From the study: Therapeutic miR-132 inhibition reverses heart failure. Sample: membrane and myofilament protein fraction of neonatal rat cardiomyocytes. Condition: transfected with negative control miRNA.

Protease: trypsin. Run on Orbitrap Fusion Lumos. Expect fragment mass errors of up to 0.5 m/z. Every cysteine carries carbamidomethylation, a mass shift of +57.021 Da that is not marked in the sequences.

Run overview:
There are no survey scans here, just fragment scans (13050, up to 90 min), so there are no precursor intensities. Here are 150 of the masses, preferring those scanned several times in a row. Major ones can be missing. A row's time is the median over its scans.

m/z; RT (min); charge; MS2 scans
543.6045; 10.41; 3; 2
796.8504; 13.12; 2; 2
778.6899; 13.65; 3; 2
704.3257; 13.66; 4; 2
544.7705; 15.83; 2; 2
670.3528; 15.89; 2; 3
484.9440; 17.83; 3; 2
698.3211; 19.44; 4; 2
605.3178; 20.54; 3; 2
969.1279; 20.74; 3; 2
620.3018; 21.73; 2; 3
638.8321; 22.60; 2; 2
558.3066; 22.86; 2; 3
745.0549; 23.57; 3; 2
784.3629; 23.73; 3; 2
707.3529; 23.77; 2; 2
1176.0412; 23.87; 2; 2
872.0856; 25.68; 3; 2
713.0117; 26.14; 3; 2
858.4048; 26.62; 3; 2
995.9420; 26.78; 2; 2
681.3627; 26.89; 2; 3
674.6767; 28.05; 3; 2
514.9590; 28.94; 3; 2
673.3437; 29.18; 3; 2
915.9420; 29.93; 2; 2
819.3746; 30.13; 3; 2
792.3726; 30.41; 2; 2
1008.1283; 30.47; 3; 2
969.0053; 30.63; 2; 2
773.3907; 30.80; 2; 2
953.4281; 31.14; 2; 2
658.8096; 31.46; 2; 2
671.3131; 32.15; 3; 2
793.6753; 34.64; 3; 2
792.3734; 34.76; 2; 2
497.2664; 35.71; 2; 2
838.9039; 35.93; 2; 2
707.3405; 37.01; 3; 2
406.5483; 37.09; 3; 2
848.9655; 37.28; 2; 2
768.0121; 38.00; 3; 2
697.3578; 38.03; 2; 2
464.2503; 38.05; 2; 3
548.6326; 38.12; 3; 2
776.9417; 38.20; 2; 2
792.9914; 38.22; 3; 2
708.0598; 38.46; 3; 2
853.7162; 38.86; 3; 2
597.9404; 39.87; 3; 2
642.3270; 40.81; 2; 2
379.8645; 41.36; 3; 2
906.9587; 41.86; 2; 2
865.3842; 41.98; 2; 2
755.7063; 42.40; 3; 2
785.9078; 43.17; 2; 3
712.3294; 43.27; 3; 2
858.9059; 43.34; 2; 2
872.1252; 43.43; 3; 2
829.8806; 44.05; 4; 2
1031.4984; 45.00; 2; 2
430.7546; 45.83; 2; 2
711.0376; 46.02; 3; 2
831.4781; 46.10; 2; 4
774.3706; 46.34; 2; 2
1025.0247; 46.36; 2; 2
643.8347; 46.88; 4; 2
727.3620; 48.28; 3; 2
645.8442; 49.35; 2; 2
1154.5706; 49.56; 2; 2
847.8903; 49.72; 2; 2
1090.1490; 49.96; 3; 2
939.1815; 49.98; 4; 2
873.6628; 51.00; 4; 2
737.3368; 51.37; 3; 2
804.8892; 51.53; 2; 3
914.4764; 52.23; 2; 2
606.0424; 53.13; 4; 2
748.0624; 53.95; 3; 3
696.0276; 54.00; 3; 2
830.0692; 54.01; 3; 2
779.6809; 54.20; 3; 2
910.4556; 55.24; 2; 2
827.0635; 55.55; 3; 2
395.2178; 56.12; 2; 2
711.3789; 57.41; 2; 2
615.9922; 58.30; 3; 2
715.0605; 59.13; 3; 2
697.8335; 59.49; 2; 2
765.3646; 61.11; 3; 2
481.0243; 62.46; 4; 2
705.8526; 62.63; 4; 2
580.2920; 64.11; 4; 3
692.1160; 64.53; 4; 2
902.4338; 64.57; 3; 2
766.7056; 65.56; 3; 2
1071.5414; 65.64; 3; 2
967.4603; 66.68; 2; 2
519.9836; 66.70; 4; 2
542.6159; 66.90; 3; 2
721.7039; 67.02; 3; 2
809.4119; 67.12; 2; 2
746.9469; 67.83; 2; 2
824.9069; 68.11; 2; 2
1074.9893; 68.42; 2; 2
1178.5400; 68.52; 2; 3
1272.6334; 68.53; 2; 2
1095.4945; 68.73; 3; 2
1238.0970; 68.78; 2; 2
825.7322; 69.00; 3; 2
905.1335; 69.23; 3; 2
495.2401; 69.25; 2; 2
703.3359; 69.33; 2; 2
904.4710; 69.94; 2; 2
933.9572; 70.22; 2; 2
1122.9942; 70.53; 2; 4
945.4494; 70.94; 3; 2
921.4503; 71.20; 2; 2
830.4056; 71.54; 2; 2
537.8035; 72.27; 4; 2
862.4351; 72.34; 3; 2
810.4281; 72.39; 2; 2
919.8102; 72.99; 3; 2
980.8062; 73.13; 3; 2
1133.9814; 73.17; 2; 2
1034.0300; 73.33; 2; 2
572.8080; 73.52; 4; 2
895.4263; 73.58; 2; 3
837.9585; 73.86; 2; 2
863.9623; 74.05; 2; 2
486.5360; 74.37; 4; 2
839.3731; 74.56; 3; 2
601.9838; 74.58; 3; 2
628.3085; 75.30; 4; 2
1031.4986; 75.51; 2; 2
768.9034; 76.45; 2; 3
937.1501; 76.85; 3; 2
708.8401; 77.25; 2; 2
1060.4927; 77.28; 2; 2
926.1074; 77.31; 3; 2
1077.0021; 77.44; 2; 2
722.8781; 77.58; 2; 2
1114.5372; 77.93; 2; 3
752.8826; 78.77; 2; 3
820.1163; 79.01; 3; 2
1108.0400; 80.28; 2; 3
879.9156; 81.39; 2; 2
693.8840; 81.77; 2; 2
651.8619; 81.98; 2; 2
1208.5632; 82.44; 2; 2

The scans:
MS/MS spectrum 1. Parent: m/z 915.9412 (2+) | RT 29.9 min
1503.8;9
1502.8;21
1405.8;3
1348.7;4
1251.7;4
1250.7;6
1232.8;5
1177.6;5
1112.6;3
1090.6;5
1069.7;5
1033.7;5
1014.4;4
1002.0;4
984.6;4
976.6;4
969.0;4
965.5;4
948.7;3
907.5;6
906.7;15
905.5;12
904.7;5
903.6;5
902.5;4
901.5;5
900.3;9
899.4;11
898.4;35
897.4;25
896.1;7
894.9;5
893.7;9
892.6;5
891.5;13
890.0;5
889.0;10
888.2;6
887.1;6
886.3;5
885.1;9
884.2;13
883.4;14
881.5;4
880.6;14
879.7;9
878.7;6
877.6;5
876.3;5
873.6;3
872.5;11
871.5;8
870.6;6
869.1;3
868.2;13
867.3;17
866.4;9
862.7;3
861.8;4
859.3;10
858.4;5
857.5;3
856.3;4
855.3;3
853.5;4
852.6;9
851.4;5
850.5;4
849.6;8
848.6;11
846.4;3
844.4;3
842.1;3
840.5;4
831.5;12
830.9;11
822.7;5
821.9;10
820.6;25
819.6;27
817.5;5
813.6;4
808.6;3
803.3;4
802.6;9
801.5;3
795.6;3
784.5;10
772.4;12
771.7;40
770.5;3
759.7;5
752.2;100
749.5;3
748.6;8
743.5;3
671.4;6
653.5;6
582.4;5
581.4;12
Ion assignments: 581.4 -> y5, 848.6 -> y8, 905.5 -> y9, 976.6 -> y10, 1033.7 -> y11, 1090.6 -> y12, 1177.6 -> y13, 1348.7 -> y15, 1405.8 -> y16, 1502.8 -> y17, 752.2 -> y17++, 802.6 -> y18++, 830.9 -> y19++, 880.6 -> y20++, 1250.7 -> b16, 965.5 -> b13-H2O, 1232.8 -> b16-H2O, 582.4 -> y5 isotope, 849.6 -> y8 isotope, 1251.7 -> b16 isotope, 1503.8 -> y17 isotope
Sequence: AVGTPGGNSGGAGPGISTMSR
Confidence: very high, 99%

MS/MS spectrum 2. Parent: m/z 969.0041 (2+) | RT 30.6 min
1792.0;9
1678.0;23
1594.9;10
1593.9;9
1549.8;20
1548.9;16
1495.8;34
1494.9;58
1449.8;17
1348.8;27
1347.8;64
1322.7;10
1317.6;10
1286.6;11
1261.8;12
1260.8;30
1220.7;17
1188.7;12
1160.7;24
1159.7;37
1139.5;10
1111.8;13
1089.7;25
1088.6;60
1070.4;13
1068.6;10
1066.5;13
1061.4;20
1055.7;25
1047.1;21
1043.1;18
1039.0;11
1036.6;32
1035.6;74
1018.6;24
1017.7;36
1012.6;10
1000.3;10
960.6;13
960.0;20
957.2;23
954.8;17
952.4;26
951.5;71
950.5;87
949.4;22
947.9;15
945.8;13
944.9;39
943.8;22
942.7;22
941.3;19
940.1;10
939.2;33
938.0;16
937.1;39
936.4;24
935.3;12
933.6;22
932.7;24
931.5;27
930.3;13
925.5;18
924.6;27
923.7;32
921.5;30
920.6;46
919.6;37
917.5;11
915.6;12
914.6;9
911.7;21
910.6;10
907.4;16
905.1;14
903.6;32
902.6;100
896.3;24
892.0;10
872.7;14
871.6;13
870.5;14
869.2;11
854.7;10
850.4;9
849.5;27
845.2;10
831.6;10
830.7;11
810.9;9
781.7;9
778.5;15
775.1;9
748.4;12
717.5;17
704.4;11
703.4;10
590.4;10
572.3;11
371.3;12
Ion assignments: 717.5 -> y6, 902.6 -> y8, 1017.7 -> y9, 1088.6 -> y10, 1159.7 -> y11, 1260.8 -> y12, 1347.8 -> y13, 1494.9 -> y14, 1593.9 -> y15, 905.1 -> y17++, 590.4 -> b5, 778.5 -> b7, 849.5 -> b8, 920.6 -> b9, 1035.6 -> b10, 1220.7 -> b12, 1449.8 -> b14, 1548.9 -> b15, 1678.0 -> b16, 371.3 -> y3-H2O, 572.3 -> b5-H2O, 960.0 -> parent-H2O++, 850.4 -> b8 isotope, 903.6 -> y8 isotope, 921.5 -> b9 isotope, 1036.6 -> b10 isotope, 1089.7 -> y10 isotope, 1160.7 -> y11 isotope, 1261.8 -> y12 isotope, 1348.8 -> y13 isotope, 1495.8 -> y14 isotope, 1594.9 -> y15 isotope
Sequence: KSQVFSTAADGQTQVEIK
Confidence: very high, 99%

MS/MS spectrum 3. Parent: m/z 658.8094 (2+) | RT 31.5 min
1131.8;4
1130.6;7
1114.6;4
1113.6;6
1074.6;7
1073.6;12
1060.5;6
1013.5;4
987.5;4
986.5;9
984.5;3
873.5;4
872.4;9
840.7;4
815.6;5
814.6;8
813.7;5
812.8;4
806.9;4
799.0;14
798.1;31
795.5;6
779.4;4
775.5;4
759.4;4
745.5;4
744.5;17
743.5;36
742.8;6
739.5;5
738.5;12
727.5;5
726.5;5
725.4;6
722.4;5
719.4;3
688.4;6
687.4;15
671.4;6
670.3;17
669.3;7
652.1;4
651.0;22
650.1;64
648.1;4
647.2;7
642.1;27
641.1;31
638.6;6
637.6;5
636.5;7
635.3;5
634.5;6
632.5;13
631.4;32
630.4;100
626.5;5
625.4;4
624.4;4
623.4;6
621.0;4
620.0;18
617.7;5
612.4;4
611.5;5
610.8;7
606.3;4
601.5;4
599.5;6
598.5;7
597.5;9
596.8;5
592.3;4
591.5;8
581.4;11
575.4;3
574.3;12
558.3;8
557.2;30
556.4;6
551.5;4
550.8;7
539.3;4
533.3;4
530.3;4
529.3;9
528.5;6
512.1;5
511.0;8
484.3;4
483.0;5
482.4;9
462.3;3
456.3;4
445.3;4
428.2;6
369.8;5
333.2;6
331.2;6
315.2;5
Ion assignments: 333.2 -> y3, 462.3 -> y4, 533.3 -> y5, 630.4 -> y6, 743.5 -> y7, 872.4 -> y8, 986.5 -> y9, 1073.6 -> y10, 1130.6 -> y11, 331.2 -> b3, 574.3 -> b5, 687.4 -> b6, 984.5 -> b9, 428.2 -> b4-NH3, 556.4 -> b5-H2O, 557.2 -> b5-NH3, 669.3 -> b6-H2O, 670.3 -> b6-NH3, 650.1 -> parent-H2O++, 558.3 -> b5-NH3 isotope, 575.4 -> b5 isotope, 631.4 -> y6 isotope, 671.4 -> b6-NH3 isotope, 688.4 -> b6 isotope, 744.5 -> y7 isotope, 873.5 -> y8 isotope, 987.5 -> y9 isotope, 1074.6 -> y10 isotope
Sequence: WGSNELPAEEGK
Confidence: very high, 99%

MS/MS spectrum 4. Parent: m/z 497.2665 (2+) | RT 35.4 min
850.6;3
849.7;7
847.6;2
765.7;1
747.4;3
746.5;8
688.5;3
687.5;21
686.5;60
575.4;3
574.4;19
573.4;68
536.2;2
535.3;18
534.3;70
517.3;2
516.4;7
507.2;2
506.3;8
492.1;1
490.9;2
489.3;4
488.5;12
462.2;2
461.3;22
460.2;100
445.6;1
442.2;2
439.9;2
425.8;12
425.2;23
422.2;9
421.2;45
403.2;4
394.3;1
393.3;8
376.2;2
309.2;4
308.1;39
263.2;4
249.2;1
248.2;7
Ion assignments: 248.2 -> y2, 460.2 -> y4, 573.4 -> y5, 686.5 -> y6, 425.2 -> y7++, 308.1 -> b3, 421.2 -> b4, 534.3 -> b5, 746.5 -> b7, 847.6 -> b8, 403.2 -> b4-H2O, 516.4 -> b5-H2O, 393.3 -> a4, 506.3 -> a5, 488.5 -> parent-H2O++, 422.2 -> b4 isotope, 461.3 -> y4 isotope, 535.3 -> b5 isotope, 574.4 -> y5 isotope, 687.5 -> y6 isotope, 747.4 -> b7 isotope
Sequence: SGYLLPDTK
Confidence: very high, 99%

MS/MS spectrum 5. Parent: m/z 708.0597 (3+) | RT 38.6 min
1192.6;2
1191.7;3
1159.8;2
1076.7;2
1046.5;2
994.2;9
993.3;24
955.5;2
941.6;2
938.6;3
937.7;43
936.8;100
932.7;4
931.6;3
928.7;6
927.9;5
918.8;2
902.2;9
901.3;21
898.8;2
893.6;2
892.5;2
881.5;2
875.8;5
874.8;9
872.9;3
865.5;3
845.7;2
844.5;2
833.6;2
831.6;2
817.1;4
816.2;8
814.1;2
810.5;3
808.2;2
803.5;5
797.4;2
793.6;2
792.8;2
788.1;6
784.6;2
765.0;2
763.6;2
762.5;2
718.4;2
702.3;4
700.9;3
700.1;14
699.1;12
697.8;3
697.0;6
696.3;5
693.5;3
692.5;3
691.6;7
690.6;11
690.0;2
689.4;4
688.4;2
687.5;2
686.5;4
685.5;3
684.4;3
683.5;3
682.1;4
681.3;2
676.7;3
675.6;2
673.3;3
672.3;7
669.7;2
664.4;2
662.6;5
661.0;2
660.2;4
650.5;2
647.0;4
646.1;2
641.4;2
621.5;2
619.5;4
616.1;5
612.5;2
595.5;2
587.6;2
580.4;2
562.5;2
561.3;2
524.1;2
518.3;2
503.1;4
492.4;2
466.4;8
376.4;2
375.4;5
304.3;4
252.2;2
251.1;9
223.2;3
Ion assignments: 375.4 -> y3, 689.4 -> y6, 803.5 -> y7, 931.6 -> y8, 466.4 -> y8++, 1159.8 -> y10, 580.4 -> y10++, 616.1 -> y11++, 816.2 -> y15++, 901.3 -> y17++, 936.8 -> y18++, 993.3 -> y19++, 251.1 -> b2, 492.4 -> b5, 1191.7 -> b12, 874.8 -> b17++, 304.3 -> b3-H2O, 223.2 -> a2, 376.4 -> y3 isotope, 1192.6 -> b12 isotope
Sequence: HLAGLGLTEAIDKNKADLSR
Confidence: very high, 99%

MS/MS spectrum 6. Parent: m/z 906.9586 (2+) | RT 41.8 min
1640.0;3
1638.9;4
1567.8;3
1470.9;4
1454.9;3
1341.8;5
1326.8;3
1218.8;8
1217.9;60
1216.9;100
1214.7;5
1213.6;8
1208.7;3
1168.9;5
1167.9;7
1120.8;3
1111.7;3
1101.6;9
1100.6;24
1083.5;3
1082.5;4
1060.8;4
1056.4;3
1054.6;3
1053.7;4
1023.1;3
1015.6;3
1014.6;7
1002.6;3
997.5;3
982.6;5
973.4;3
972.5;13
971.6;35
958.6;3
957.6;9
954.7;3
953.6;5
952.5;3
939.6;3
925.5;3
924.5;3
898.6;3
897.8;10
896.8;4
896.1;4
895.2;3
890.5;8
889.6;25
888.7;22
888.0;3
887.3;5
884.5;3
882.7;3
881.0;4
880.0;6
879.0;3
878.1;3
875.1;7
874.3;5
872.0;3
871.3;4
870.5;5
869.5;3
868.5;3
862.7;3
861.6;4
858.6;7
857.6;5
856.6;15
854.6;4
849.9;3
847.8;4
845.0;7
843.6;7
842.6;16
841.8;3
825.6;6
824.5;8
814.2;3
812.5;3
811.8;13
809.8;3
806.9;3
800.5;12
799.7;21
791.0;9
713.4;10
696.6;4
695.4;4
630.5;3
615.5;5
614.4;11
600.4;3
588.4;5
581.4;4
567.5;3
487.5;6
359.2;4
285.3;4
Ion assignments: 359.2 -> y3, 487.5 -> y4, 588.4 -> y5, 799.7 -> y7, 856.6 -> y8, 971.6 -> y9, 1100.6 -> y10, 1213.6 -> y11, 1341.8 -> y12, 1470.9 -> y13, 600.4 -> b5, 713.4 -> b6, 842.6 -> b7, 957.6 -> b8, 1014.6 -> b9, 1111.7 -> b10, 1326.8 -> b12, 1454.9 -> b13, 1567.8 -> b14, 1638.9 -> b15, 953.6 -> y9-H2O, 791.0 -> y14-H2O++, 695.4 -> b6-H2O, 824.5 -> b7-H2O, 939.6 -> b8-H2O, 997.5 -> b9-NH3, 1208.7 -> b11-NH3, 897.8 -> parent-H2O++, 800.5 -> y7 isotope, 843.6 -> b7 isotope, 857.6 -> y8 isotope, 954.7 -> y9-H2O isotope, 958.6 -> b8 isotope, 972.5 -> y9 isotope, 1015.6 -> b9 isotope, 1101.6 -> y10 isotope, 1214.7 -> y11 isotope, 1640.0 -> b15 isotope
Sequence: TLQEQLEN[+0.9840]GPNTQLAR
Confidence: very high, 98%

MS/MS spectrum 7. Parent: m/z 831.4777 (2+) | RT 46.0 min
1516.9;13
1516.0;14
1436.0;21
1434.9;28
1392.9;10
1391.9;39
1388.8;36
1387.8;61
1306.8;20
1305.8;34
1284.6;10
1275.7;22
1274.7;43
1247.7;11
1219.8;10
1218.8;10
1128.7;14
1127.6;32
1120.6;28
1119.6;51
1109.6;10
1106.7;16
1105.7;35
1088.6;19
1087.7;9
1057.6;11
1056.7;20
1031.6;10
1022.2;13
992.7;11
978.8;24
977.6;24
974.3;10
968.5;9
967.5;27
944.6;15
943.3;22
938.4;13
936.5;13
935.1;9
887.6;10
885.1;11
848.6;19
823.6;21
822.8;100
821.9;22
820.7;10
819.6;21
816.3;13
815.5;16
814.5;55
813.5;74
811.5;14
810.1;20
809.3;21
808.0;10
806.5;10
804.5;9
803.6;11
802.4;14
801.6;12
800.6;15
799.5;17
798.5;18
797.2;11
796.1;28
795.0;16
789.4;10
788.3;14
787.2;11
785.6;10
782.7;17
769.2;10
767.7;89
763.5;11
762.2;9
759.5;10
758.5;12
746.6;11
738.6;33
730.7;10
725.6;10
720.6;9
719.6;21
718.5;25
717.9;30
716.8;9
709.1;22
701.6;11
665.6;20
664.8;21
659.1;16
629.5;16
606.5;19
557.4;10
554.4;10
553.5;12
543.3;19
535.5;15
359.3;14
Ion assignments: 535.5 -> y4, 606.5 -> y5, 848.6 -> y7, 977.6 -> y8, 1105.7 -> y9, 553.5 -> y9++, 1218.8 -> y10, 1305.8 -> y11, 1434.9 -> y12, 717.9 -> y12++, 767.7 -> y13++, 557.4 -> b5, 1127.6 -> b10, 1274.7 -> b11, 1387.8 -> b12, 701.6 -> y6-H2O, 1088.6 -> y9-NH3, 1109.6 -> b10-H2O, 822.8 -> parent-H2O++, 1106.7 -> y9 isotope, 1128.7 -> b10 isotope, 1275.7 -> b11 isotope, 1306.8 -> y11 isotope, 1388.8 -> b12 isotope, 1436.0 -> y12 isotope
Sequence: KVESLQEEIAFLKK
Confidence: very high, 99%

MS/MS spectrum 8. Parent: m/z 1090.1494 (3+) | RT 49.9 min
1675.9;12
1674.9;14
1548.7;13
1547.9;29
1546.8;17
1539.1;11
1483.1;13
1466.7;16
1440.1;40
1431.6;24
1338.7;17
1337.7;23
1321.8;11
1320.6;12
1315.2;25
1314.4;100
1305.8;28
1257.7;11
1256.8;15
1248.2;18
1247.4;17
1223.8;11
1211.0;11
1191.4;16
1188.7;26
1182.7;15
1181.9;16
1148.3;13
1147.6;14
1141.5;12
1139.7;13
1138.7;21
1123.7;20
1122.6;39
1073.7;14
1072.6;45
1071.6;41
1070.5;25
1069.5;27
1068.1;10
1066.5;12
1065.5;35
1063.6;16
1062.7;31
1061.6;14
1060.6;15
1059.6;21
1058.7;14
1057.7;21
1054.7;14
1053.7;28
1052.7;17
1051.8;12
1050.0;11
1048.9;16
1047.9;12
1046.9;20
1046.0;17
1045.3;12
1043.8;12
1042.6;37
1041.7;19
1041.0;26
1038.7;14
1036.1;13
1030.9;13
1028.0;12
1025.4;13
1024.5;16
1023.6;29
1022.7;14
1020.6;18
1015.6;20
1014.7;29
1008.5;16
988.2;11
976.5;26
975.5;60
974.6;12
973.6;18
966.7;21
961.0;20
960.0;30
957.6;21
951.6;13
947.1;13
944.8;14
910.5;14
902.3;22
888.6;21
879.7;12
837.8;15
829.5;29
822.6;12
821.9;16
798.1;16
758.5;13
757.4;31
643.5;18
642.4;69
Ion assignments: 642.4 -> y5, 757.4 -> y6, 888.6 -> y7, 975.5 -> y8, 1122.6 -> y9, 1223.8 -> y10, 1337.7 -> y11, 1466.7 -> y12, 1041.0 -> y18++, 1440.1 -> y25++, 1059.6 -> b10, 1188.7 -> b11, 1431.6 -> b13, 1546.8 -> b14, 1674.9 -> b16, 837.8 -> b16++, 966.7 -> b18++, 1023.6 -> b19++, 1147.6 -> b21++, 1256.8 -> b23++, 1314.4 -> b24++, 1483.1 -> b27++, 1547.9 -> b28++, 1320.6 -> y11-NH3, 643.5 -> y5 isotope, 758.5 -> y6 isotope, 976.5 -> y8 isotope, 1060.6 -> b10 isotope, 1123.7 -> y9 isotope, 1321.8 -> y11-NH3 isotope, 1338.7 -> y11 isotope, 1675.9 -> b16 isotope
Sequence: AGVYPEKDQAENEDGAQENTFSMDPQLER
Confidence: very high, 99%

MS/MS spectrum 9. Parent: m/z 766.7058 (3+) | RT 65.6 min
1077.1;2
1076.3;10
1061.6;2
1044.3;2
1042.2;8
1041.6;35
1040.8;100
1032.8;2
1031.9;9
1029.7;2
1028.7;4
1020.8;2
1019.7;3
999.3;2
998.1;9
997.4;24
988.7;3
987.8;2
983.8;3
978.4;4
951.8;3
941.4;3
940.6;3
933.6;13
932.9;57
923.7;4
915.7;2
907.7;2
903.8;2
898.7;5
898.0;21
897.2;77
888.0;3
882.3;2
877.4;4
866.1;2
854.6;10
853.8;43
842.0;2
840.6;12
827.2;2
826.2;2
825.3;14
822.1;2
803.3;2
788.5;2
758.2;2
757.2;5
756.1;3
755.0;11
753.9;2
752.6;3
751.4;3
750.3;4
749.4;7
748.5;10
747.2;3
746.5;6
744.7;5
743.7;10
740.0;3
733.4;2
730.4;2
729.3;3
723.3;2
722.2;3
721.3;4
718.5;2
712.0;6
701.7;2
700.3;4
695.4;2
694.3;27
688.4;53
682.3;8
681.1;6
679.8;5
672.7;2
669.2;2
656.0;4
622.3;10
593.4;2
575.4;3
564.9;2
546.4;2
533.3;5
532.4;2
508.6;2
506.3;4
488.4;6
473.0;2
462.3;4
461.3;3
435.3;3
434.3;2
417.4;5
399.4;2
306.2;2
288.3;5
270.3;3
Ion assignments: 546.4 -> y4, 743.7 -> y12++, 825.3 -> y13++, 853.8 -> y14++, 897.2 -> y15++, 932.9 -> y16++, 1040.8 -> y18++, 694.3 -> y18+++, 1076.3 -> y19++, 306.2 -> b3, 435.3 -> b4, 506.3 -> b5, 1031.9 -> y18-NH3++ or y18-H2O++
Sequence: FASEASGYQDNIARLEEEIR
Confidence: very high, 99%

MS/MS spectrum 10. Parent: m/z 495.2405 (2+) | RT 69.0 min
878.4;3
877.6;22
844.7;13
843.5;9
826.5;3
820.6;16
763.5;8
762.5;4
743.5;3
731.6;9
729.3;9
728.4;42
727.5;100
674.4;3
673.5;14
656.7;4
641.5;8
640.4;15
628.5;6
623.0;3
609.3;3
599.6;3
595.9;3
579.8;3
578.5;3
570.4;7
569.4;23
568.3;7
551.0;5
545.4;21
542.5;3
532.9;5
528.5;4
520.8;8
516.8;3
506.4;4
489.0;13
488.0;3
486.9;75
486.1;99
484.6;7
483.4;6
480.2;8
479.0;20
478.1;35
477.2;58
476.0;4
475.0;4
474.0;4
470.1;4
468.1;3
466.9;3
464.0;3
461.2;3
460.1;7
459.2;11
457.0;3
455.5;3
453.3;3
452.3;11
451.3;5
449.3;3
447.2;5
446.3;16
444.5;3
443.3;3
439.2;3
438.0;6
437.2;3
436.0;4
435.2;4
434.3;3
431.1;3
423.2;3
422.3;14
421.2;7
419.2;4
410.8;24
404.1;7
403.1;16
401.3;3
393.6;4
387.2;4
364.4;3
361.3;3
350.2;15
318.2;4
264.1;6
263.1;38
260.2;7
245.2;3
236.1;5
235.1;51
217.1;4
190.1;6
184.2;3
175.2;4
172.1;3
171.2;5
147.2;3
Ion assignments: 147.2 -> y1, 422.3 -> y3, 569.4 -> y4, 640.4 -> y5, 727.5 -> y6, 263.1 -> b2, 350.2 -> b3, 421.2 -> b4, 568.3 -> b5, 843.5 -> b7, 245.2 -> b2-H2O, 403.1 -> b4-H2O, 826.5 -> b7-NH3, 235.1 -> a2, 486.1 -> parent-H2O++, 423.2 -> y3 isotope, 570.4 -> y4 isotope, 728.4 -> y6 isotope
Sequence: DFSAFFQK
Confidence: very high, 99%

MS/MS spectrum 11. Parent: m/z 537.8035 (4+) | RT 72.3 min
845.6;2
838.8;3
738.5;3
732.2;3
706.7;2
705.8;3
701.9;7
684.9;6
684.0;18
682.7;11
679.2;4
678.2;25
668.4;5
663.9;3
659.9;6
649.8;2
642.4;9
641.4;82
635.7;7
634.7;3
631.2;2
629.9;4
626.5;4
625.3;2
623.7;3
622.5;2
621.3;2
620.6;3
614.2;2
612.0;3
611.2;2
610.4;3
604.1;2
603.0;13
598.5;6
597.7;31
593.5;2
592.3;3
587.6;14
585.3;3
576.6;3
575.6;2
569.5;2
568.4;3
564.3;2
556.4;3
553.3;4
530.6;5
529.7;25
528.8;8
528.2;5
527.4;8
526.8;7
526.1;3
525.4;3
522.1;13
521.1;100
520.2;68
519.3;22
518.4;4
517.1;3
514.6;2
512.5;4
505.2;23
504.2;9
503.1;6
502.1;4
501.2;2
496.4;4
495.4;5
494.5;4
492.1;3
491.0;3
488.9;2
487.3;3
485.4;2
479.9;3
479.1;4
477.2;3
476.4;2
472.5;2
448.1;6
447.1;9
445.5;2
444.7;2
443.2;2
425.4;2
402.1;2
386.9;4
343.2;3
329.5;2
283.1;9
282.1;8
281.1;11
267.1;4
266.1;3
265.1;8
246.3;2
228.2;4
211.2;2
Ion assignments: 738.5 -> y6, 603.0 -> y15+++, 684.0 -> y17+++, 343.2 -> b3, 641.4 -> b11++, 519.3 -> b9-H2O++
Sequence: VQDVENKELLLEILHEVK
Confidence: very high, 99%

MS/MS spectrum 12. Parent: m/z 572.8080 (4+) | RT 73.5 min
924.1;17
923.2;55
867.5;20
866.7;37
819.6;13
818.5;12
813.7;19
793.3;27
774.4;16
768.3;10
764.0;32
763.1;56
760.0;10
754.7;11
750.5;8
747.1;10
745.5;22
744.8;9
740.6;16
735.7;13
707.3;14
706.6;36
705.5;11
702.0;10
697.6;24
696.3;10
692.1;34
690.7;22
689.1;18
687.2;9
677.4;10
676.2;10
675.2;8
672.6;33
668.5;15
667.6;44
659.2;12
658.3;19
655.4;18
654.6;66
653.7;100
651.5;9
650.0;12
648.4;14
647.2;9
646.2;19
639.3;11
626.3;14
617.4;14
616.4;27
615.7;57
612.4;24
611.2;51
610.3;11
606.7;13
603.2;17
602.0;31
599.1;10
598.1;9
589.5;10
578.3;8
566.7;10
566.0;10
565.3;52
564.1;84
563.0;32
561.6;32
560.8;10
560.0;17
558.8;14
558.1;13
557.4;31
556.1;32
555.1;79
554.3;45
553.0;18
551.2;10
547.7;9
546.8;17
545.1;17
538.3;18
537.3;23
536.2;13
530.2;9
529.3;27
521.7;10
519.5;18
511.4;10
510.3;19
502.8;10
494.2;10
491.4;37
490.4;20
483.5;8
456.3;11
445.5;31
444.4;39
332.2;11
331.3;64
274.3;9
Ion assignments: 274.3 -> y2, 331.3 -> y3, 444.4 -> y4, 818.5 -> y8, 491.4 -> b4, 554.3 -> b10++, 598.1 -> b11++, 866.7 -> b16++, 923.2 -> b17++, 672.6 -> b19+++
Sequence: KSFKPDFGAESIYGGFLLGVR
Confidence: very high, 99%

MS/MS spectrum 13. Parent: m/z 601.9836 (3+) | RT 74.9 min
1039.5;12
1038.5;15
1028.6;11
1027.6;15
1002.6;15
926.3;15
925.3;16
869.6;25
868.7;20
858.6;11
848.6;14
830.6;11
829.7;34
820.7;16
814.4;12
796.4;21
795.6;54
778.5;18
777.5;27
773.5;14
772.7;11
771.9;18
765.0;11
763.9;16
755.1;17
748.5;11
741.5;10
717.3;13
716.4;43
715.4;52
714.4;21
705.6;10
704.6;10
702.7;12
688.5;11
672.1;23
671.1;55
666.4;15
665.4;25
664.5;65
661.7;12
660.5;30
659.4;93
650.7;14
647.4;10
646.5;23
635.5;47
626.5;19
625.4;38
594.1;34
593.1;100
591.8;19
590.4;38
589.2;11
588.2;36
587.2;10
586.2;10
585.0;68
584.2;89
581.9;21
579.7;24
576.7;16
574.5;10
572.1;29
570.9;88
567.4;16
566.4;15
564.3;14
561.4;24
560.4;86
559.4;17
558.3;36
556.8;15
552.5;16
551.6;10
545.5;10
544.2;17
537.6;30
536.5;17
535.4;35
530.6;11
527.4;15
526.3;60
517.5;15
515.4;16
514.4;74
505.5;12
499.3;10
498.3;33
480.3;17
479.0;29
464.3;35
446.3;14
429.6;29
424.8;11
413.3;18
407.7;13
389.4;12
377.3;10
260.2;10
Ion assignments: 377.3 -> y3, 464.3 -> y4, 535.4 -> y5, 664.5 -> y6, 777.5 -> y7, 848.6 -> y8, 424.8 -> y8++, 795.6 -> y14++, 479.0 -> b8++, 1027.6 -> b9, 514.4 -> b9++, 570.9 -> b10++, 635.5 -> b11++, 671.1 -> b12++, 763.9 -> b14++, 829.7 -> b15++, 714.4 -> b6 or b13++, 536.5 -> y5 isotope, 665.4 -> y6 isotope, 778.5 -> y7 isotope, 1028.6 -> b9 isotope
Sequence: TIRPMDIEAIEASVMK
Confidence: very high, 99%

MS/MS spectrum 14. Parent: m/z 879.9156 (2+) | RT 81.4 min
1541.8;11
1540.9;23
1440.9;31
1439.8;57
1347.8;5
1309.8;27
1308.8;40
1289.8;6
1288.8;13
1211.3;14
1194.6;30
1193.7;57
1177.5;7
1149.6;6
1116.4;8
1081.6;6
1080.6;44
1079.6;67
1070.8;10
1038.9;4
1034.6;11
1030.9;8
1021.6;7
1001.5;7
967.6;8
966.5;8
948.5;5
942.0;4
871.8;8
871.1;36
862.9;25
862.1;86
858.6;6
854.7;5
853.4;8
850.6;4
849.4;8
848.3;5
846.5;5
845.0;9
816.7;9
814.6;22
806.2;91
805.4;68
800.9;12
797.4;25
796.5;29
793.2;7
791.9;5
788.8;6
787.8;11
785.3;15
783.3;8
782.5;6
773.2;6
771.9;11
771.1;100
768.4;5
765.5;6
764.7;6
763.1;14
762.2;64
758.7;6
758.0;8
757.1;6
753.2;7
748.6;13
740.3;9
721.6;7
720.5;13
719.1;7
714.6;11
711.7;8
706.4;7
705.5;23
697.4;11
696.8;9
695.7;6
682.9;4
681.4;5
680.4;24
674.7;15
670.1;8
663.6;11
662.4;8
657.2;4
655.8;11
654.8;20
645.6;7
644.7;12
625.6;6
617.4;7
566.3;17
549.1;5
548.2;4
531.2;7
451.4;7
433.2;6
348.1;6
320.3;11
Ion assignments: 320.3 -> y3, 451.4 -> y4, 566.3 -> y5, 680.4 -> y6, 1001.5 -> y9, 966.5 -> b9, 1079.6 -> b10, 1193.7 -> b11, 1308.8 -> b12, 1439.8 -> b13, 720.5 -> b13++, 1540.9 -> b14, 771.1 -> b14++, 814.6 -> b15++, 662.4 -> y6-H2O, 846.5 -> y8-H2O, 625.6 -> b6-H2O, 948.5 -> b9-H2O, 871.1 -> parent-H2O++, 681.4 -> y6 isotope, 1080.6 -> b10 isotope, 1194.6 -> b11 isotope, 1309.8 -> b12 isotope, 1440.9 -> b13 isotope, 1541.8 -> b14 isotope
Sequence: AISEELDHALNDMTSI
Confidence: very high, 99%

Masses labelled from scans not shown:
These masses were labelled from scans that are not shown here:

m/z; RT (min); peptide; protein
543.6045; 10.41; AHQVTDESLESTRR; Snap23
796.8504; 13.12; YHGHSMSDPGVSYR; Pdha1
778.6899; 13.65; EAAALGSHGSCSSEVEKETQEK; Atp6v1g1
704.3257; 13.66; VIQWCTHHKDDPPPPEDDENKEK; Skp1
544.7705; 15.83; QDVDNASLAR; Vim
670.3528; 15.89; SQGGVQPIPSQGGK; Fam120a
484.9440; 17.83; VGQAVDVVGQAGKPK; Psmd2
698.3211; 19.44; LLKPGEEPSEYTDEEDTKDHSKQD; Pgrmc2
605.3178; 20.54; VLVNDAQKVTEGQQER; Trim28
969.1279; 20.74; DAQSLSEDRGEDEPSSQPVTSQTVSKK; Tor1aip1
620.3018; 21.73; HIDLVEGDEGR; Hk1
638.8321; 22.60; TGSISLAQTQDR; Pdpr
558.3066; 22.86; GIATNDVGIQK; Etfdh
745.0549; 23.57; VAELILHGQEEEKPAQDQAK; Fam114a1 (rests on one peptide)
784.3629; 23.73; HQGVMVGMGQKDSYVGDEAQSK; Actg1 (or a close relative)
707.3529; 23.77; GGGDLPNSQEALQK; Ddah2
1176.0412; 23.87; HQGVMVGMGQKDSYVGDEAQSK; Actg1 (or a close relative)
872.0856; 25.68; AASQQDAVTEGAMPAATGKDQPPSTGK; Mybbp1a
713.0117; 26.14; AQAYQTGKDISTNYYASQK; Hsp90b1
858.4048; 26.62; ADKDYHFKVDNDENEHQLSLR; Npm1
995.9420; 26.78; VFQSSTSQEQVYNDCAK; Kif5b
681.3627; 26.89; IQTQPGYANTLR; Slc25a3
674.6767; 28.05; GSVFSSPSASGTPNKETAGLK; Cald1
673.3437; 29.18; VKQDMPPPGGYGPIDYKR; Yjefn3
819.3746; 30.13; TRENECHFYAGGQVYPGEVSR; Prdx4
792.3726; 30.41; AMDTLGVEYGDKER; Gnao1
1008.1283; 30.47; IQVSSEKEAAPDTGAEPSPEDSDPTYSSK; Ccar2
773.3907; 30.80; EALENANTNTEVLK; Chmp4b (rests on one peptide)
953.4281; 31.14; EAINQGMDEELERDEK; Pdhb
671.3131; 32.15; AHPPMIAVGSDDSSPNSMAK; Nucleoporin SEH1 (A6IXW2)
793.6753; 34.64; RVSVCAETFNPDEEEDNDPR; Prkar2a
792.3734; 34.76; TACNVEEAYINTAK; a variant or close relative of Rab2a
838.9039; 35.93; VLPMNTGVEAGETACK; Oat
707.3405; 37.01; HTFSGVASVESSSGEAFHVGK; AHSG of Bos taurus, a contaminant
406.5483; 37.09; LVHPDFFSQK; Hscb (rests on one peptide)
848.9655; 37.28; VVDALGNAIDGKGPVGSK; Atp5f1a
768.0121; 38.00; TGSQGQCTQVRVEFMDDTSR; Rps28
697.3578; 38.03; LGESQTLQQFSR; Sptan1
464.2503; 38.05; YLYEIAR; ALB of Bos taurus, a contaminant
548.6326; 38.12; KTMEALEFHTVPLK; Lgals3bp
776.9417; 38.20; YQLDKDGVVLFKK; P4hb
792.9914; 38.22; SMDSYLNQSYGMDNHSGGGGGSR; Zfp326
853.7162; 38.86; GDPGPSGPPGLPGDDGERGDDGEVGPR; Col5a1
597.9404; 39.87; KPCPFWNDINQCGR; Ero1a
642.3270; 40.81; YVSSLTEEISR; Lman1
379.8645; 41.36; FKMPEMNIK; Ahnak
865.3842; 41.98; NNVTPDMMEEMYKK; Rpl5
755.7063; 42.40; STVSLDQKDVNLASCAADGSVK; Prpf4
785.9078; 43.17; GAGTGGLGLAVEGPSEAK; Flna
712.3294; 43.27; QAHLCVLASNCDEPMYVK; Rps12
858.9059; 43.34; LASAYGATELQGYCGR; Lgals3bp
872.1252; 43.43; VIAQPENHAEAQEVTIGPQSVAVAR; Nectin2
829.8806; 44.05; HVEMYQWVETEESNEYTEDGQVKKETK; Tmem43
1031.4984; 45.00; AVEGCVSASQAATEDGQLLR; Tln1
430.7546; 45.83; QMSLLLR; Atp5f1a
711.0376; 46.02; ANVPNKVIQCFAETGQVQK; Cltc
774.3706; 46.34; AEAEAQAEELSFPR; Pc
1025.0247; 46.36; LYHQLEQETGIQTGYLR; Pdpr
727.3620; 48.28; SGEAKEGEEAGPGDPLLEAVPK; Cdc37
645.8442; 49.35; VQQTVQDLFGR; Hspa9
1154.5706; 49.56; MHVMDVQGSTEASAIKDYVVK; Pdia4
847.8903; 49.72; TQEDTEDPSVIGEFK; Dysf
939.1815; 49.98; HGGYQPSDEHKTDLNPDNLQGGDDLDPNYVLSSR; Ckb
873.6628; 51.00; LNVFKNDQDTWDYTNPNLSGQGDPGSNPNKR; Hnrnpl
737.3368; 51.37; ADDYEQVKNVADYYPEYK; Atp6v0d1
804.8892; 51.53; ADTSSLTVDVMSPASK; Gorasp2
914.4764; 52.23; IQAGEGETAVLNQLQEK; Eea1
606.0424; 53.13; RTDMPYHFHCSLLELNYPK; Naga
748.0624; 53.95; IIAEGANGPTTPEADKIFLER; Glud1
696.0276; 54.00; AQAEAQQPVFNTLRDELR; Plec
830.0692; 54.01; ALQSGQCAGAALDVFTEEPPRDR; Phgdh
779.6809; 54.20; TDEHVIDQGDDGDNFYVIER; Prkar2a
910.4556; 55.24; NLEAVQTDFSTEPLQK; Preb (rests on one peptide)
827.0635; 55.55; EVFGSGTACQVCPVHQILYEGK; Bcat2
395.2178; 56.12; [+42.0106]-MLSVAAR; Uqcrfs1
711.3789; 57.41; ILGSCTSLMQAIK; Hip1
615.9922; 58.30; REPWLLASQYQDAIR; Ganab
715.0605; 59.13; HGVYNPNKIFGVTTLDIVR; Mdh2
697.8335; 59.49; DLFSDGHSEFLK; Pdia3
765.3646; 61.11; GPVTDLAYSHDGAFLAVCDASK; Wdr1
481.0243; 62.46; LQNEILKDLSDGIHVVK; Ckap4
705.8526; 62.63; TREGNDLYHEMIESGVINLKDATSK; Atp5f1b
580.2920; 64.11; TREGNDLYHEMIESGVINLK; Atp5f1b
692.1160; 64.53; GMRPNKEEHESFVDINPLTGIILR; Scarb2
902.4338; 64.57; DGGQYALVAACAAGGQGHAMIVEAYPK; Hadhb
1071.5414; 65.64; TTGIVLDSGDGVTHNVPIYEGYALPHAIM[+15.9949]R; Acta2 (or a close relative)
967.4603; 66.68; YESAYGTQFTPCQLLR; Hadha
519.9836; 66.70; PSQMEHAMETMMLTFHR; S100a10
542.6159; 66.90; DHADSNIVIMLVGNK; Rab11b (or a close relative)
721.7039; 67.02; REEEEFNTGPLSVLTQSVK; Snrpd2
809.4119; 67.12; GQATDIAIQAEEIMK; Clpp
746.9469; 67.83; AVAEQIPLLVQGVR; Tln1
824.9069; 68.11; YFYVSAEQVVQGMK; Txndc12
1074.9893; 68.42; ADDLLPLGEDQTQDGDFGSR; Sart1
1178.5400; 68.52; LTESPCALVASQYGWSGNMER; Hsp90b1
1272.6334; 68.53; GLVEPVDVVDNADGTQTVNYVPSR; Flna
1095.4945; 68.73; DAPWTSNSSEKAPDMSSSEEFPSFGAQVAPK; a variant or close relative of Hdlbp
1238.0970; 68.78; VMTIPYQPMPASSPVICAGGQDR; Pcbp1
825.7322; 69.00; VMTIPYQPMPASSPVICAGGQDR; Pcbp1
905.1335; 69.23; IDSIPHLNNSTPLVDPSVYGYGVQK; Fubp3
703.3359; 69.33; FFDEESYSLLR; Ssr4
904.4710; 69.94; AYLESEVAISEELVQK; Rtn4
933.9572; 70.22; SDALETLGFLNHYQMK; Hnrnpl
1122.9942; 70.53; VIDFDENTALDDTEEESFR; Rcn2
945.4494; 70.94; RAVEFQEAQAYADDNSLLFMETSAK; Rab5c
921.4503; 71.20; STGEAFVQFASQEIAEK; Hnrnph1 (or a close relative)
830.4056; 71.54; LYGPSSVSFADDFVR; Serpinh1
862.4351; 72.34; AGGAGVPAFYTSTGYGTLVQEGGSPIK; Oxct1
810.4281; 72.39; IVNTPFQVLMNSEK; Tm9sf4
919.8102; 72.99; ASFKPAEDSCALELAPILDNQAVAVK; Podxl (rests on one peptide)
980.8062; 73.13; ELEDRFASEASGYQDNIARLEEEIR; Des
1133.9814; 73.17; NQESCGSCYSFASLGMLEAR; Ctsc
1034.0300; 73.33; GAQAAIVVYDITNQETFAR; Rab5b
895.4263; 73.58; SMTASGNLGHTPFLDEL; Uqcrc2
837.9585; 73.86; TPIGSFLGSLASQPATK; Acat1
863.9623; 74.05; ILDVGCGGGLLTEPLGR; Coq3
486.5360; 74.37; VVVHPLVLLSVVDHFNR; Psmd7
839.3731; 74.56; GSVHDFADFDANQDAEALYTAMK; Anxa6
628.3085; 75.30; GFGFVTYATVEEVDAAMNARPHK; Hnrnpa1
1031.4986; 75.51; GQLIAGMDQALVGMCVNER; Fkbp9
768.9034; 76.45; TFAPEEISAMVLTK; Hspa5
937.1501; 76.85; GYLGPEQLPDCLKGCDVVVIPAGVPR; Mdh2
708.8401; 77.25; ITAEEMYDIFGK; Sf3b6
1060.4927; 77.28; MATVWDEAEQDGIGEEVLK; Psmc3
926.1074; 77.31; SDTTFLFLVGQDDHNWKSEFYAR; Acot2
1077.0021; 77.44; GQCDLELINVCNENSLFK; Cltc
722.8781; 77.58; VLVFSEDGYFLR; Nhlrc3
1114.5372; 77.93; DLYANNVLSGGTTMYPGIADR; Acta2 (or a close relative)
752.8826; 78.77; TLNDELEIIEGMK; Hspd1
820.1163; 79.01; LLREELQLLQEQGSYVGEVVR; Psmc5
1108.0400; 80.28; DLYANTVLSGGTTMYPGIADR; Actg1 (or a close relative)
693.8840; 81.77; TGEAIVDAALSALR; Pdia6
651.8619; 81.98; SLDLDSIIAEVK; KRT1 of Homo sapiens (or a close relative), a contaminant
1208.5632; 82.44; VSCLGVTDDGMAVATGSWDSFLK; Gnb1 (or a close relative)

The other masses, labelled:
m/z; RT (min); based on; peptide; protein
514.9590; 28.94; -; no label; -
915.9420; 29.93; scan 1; AVGTPGGNSGGAGPGISTMSR; Prrc2a
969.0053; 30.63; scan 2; KSQVFSTAADGQTQVEIK; Hspa9
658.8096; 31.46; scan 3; WGSNELPAEEGK; Atp2a2
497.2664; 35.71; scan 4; SGYLLPDTK; Hsp90b1
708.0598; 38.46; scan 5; HLAGLGLTEAIDKNKADLSR; Serpinh1
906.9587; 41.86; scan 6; TLQEQLEN[+0.9840]GPNTQLAR; Rrbp1
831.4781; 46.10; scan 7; KVESLQEEIAFLKK; Vim
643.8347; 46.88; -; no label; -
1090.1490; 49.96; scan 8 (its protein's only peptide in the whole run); AGVYPEKDQAENEDGAQENTFSMDPQLER; Dnm2 (rests on one peptide)
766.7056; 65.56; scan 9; FASEASGYQDNIARLEEEIR; Des
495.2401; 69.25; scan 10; DFSAFFQK; Letm1
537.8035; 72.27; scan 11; VQDVENKELLLEILHEVK; Ero1a
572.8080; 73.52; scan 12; KSFKPDFGAESIYGGFLLGVR; Copb2
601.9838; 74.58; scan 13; TIRPMDIEAIEASVMK; Pdhb
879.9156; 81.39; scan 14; AISEELDHALNDMTSI; Tpm1

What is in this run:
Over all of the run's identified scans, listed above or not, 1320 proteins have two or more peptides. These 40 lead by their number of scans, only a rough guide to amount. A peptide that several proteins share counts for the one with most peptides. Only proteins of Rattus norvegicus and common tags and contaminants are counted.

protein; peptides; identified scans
Actin, cytoplasmic 2 (Actg1, P63259) (or a close relative); 35; 142
Vimentin (Vim, P31000); 57; 123
Endoplasmic reticulum chaperone BiP (Hspa5, P06761); 46; 111
Endoplasmin (Hsp90b1, Q66HD0); 51; 106
60 kDa heat shock protein, mitochondrial (Hspd1, P63039); 45; 84
Protein disulfide-isomerase A3 (Pdia3, P11598); 42; 82
Desmin (Des, P48675); 44; 81
Filamin A (Flna, A0A8I5ZV49); 60; 76
Aconitate hydratase, mitochondrial (Aco2, Q9ER34); 46; 74
ATP synthase F(1) complex subunit alpha, mitochondrial (Atp5f1a, P15999); 38; 70
Protein disulfide-isomerase (P4hb, P04785); 37; 69
Prolow-density lipoprotein receptor-related protein 1 (Lrp1, G3V928); 62; 68
ATP synthase F(1) complex catalytic subunit beta, mitochondrial (Atp5f1b, P10719); 26; 64
Plectin (Plec, P30427); 58; 62
Stress-70 protein, mitochondrial (Hspa9, P48721); 33; 60
Calreticulin (Calr, P18418); 27; 57
Collagen alpha-1(I) chain (Col1a1, P02454); 43; 56
Talin 1 (Tln1, G3V852); 42; 55
Tropomyosin alpha-1 chain (Tpm1, P04692); 31; 53
Myosin-9 (Myh9, Q62812); 45; 52
Sarcoplasmic/endoplasmic reticulum calcium ATPase 2 (Atp2a2, P11507); 36; 52
UDP-glucose:glycoprotein glucosyltransferase 1 (Uggt1, Q9JLA3); 41; 51
Alpha-actinin-1 (Actn1, Q9Z1P2); 39; 48
Actin, aortic smooth muscle (Acta2, P62738) (or a close relative); 15; 48
Clathrin heavy chain 1 (Cltc, P11442); 38; 47
Trifunctional enzyme subunit alpha, mitochondrial (Hadha, Q64428); 33; 47
AHNAK nucleoprotein (Ahnak, A0ABK0LFP9); 37; 45
Sodium/potassium-transporting ATPase subunit alpha-1 (Atp1a1, P06685); 30; 43
Protein disulfide-isomerase A4 (Pdia4, P38659); 30; 42
Myosin-7 (Myh7, P02564); 34; 41
Actinin alpha 2 (Actn2, A0A8I6ARF4); 34; 40
Cation-independent mannose-6-phosphate receptor (Igf2r, G3V824); 32; 39
Calnexin (Canx, P35565); 23; 39
Prolyl 4-hydroxylase subunit alpha-1 (P4ha1, P54001); 22; 38
Spectrin alpha chain, non-erythrocytic 1 (Sptan1, P16086); 32; 37
Hypoxia up-regulated protein 1 (Hyou1, Q63617); 27; 37
Heat shock cognate 71 kDa protein (Hspa8, P63018); 25; 37
Nucleobindin-2 (Nucb2, Q9JI85); 24; 37
2-oxoglutarate dehydrogenase complex component E1 (Ogdh, Q5XI78); 30; 35
Tubulin beta-5 chain (Tubb5, P69897); 28; 35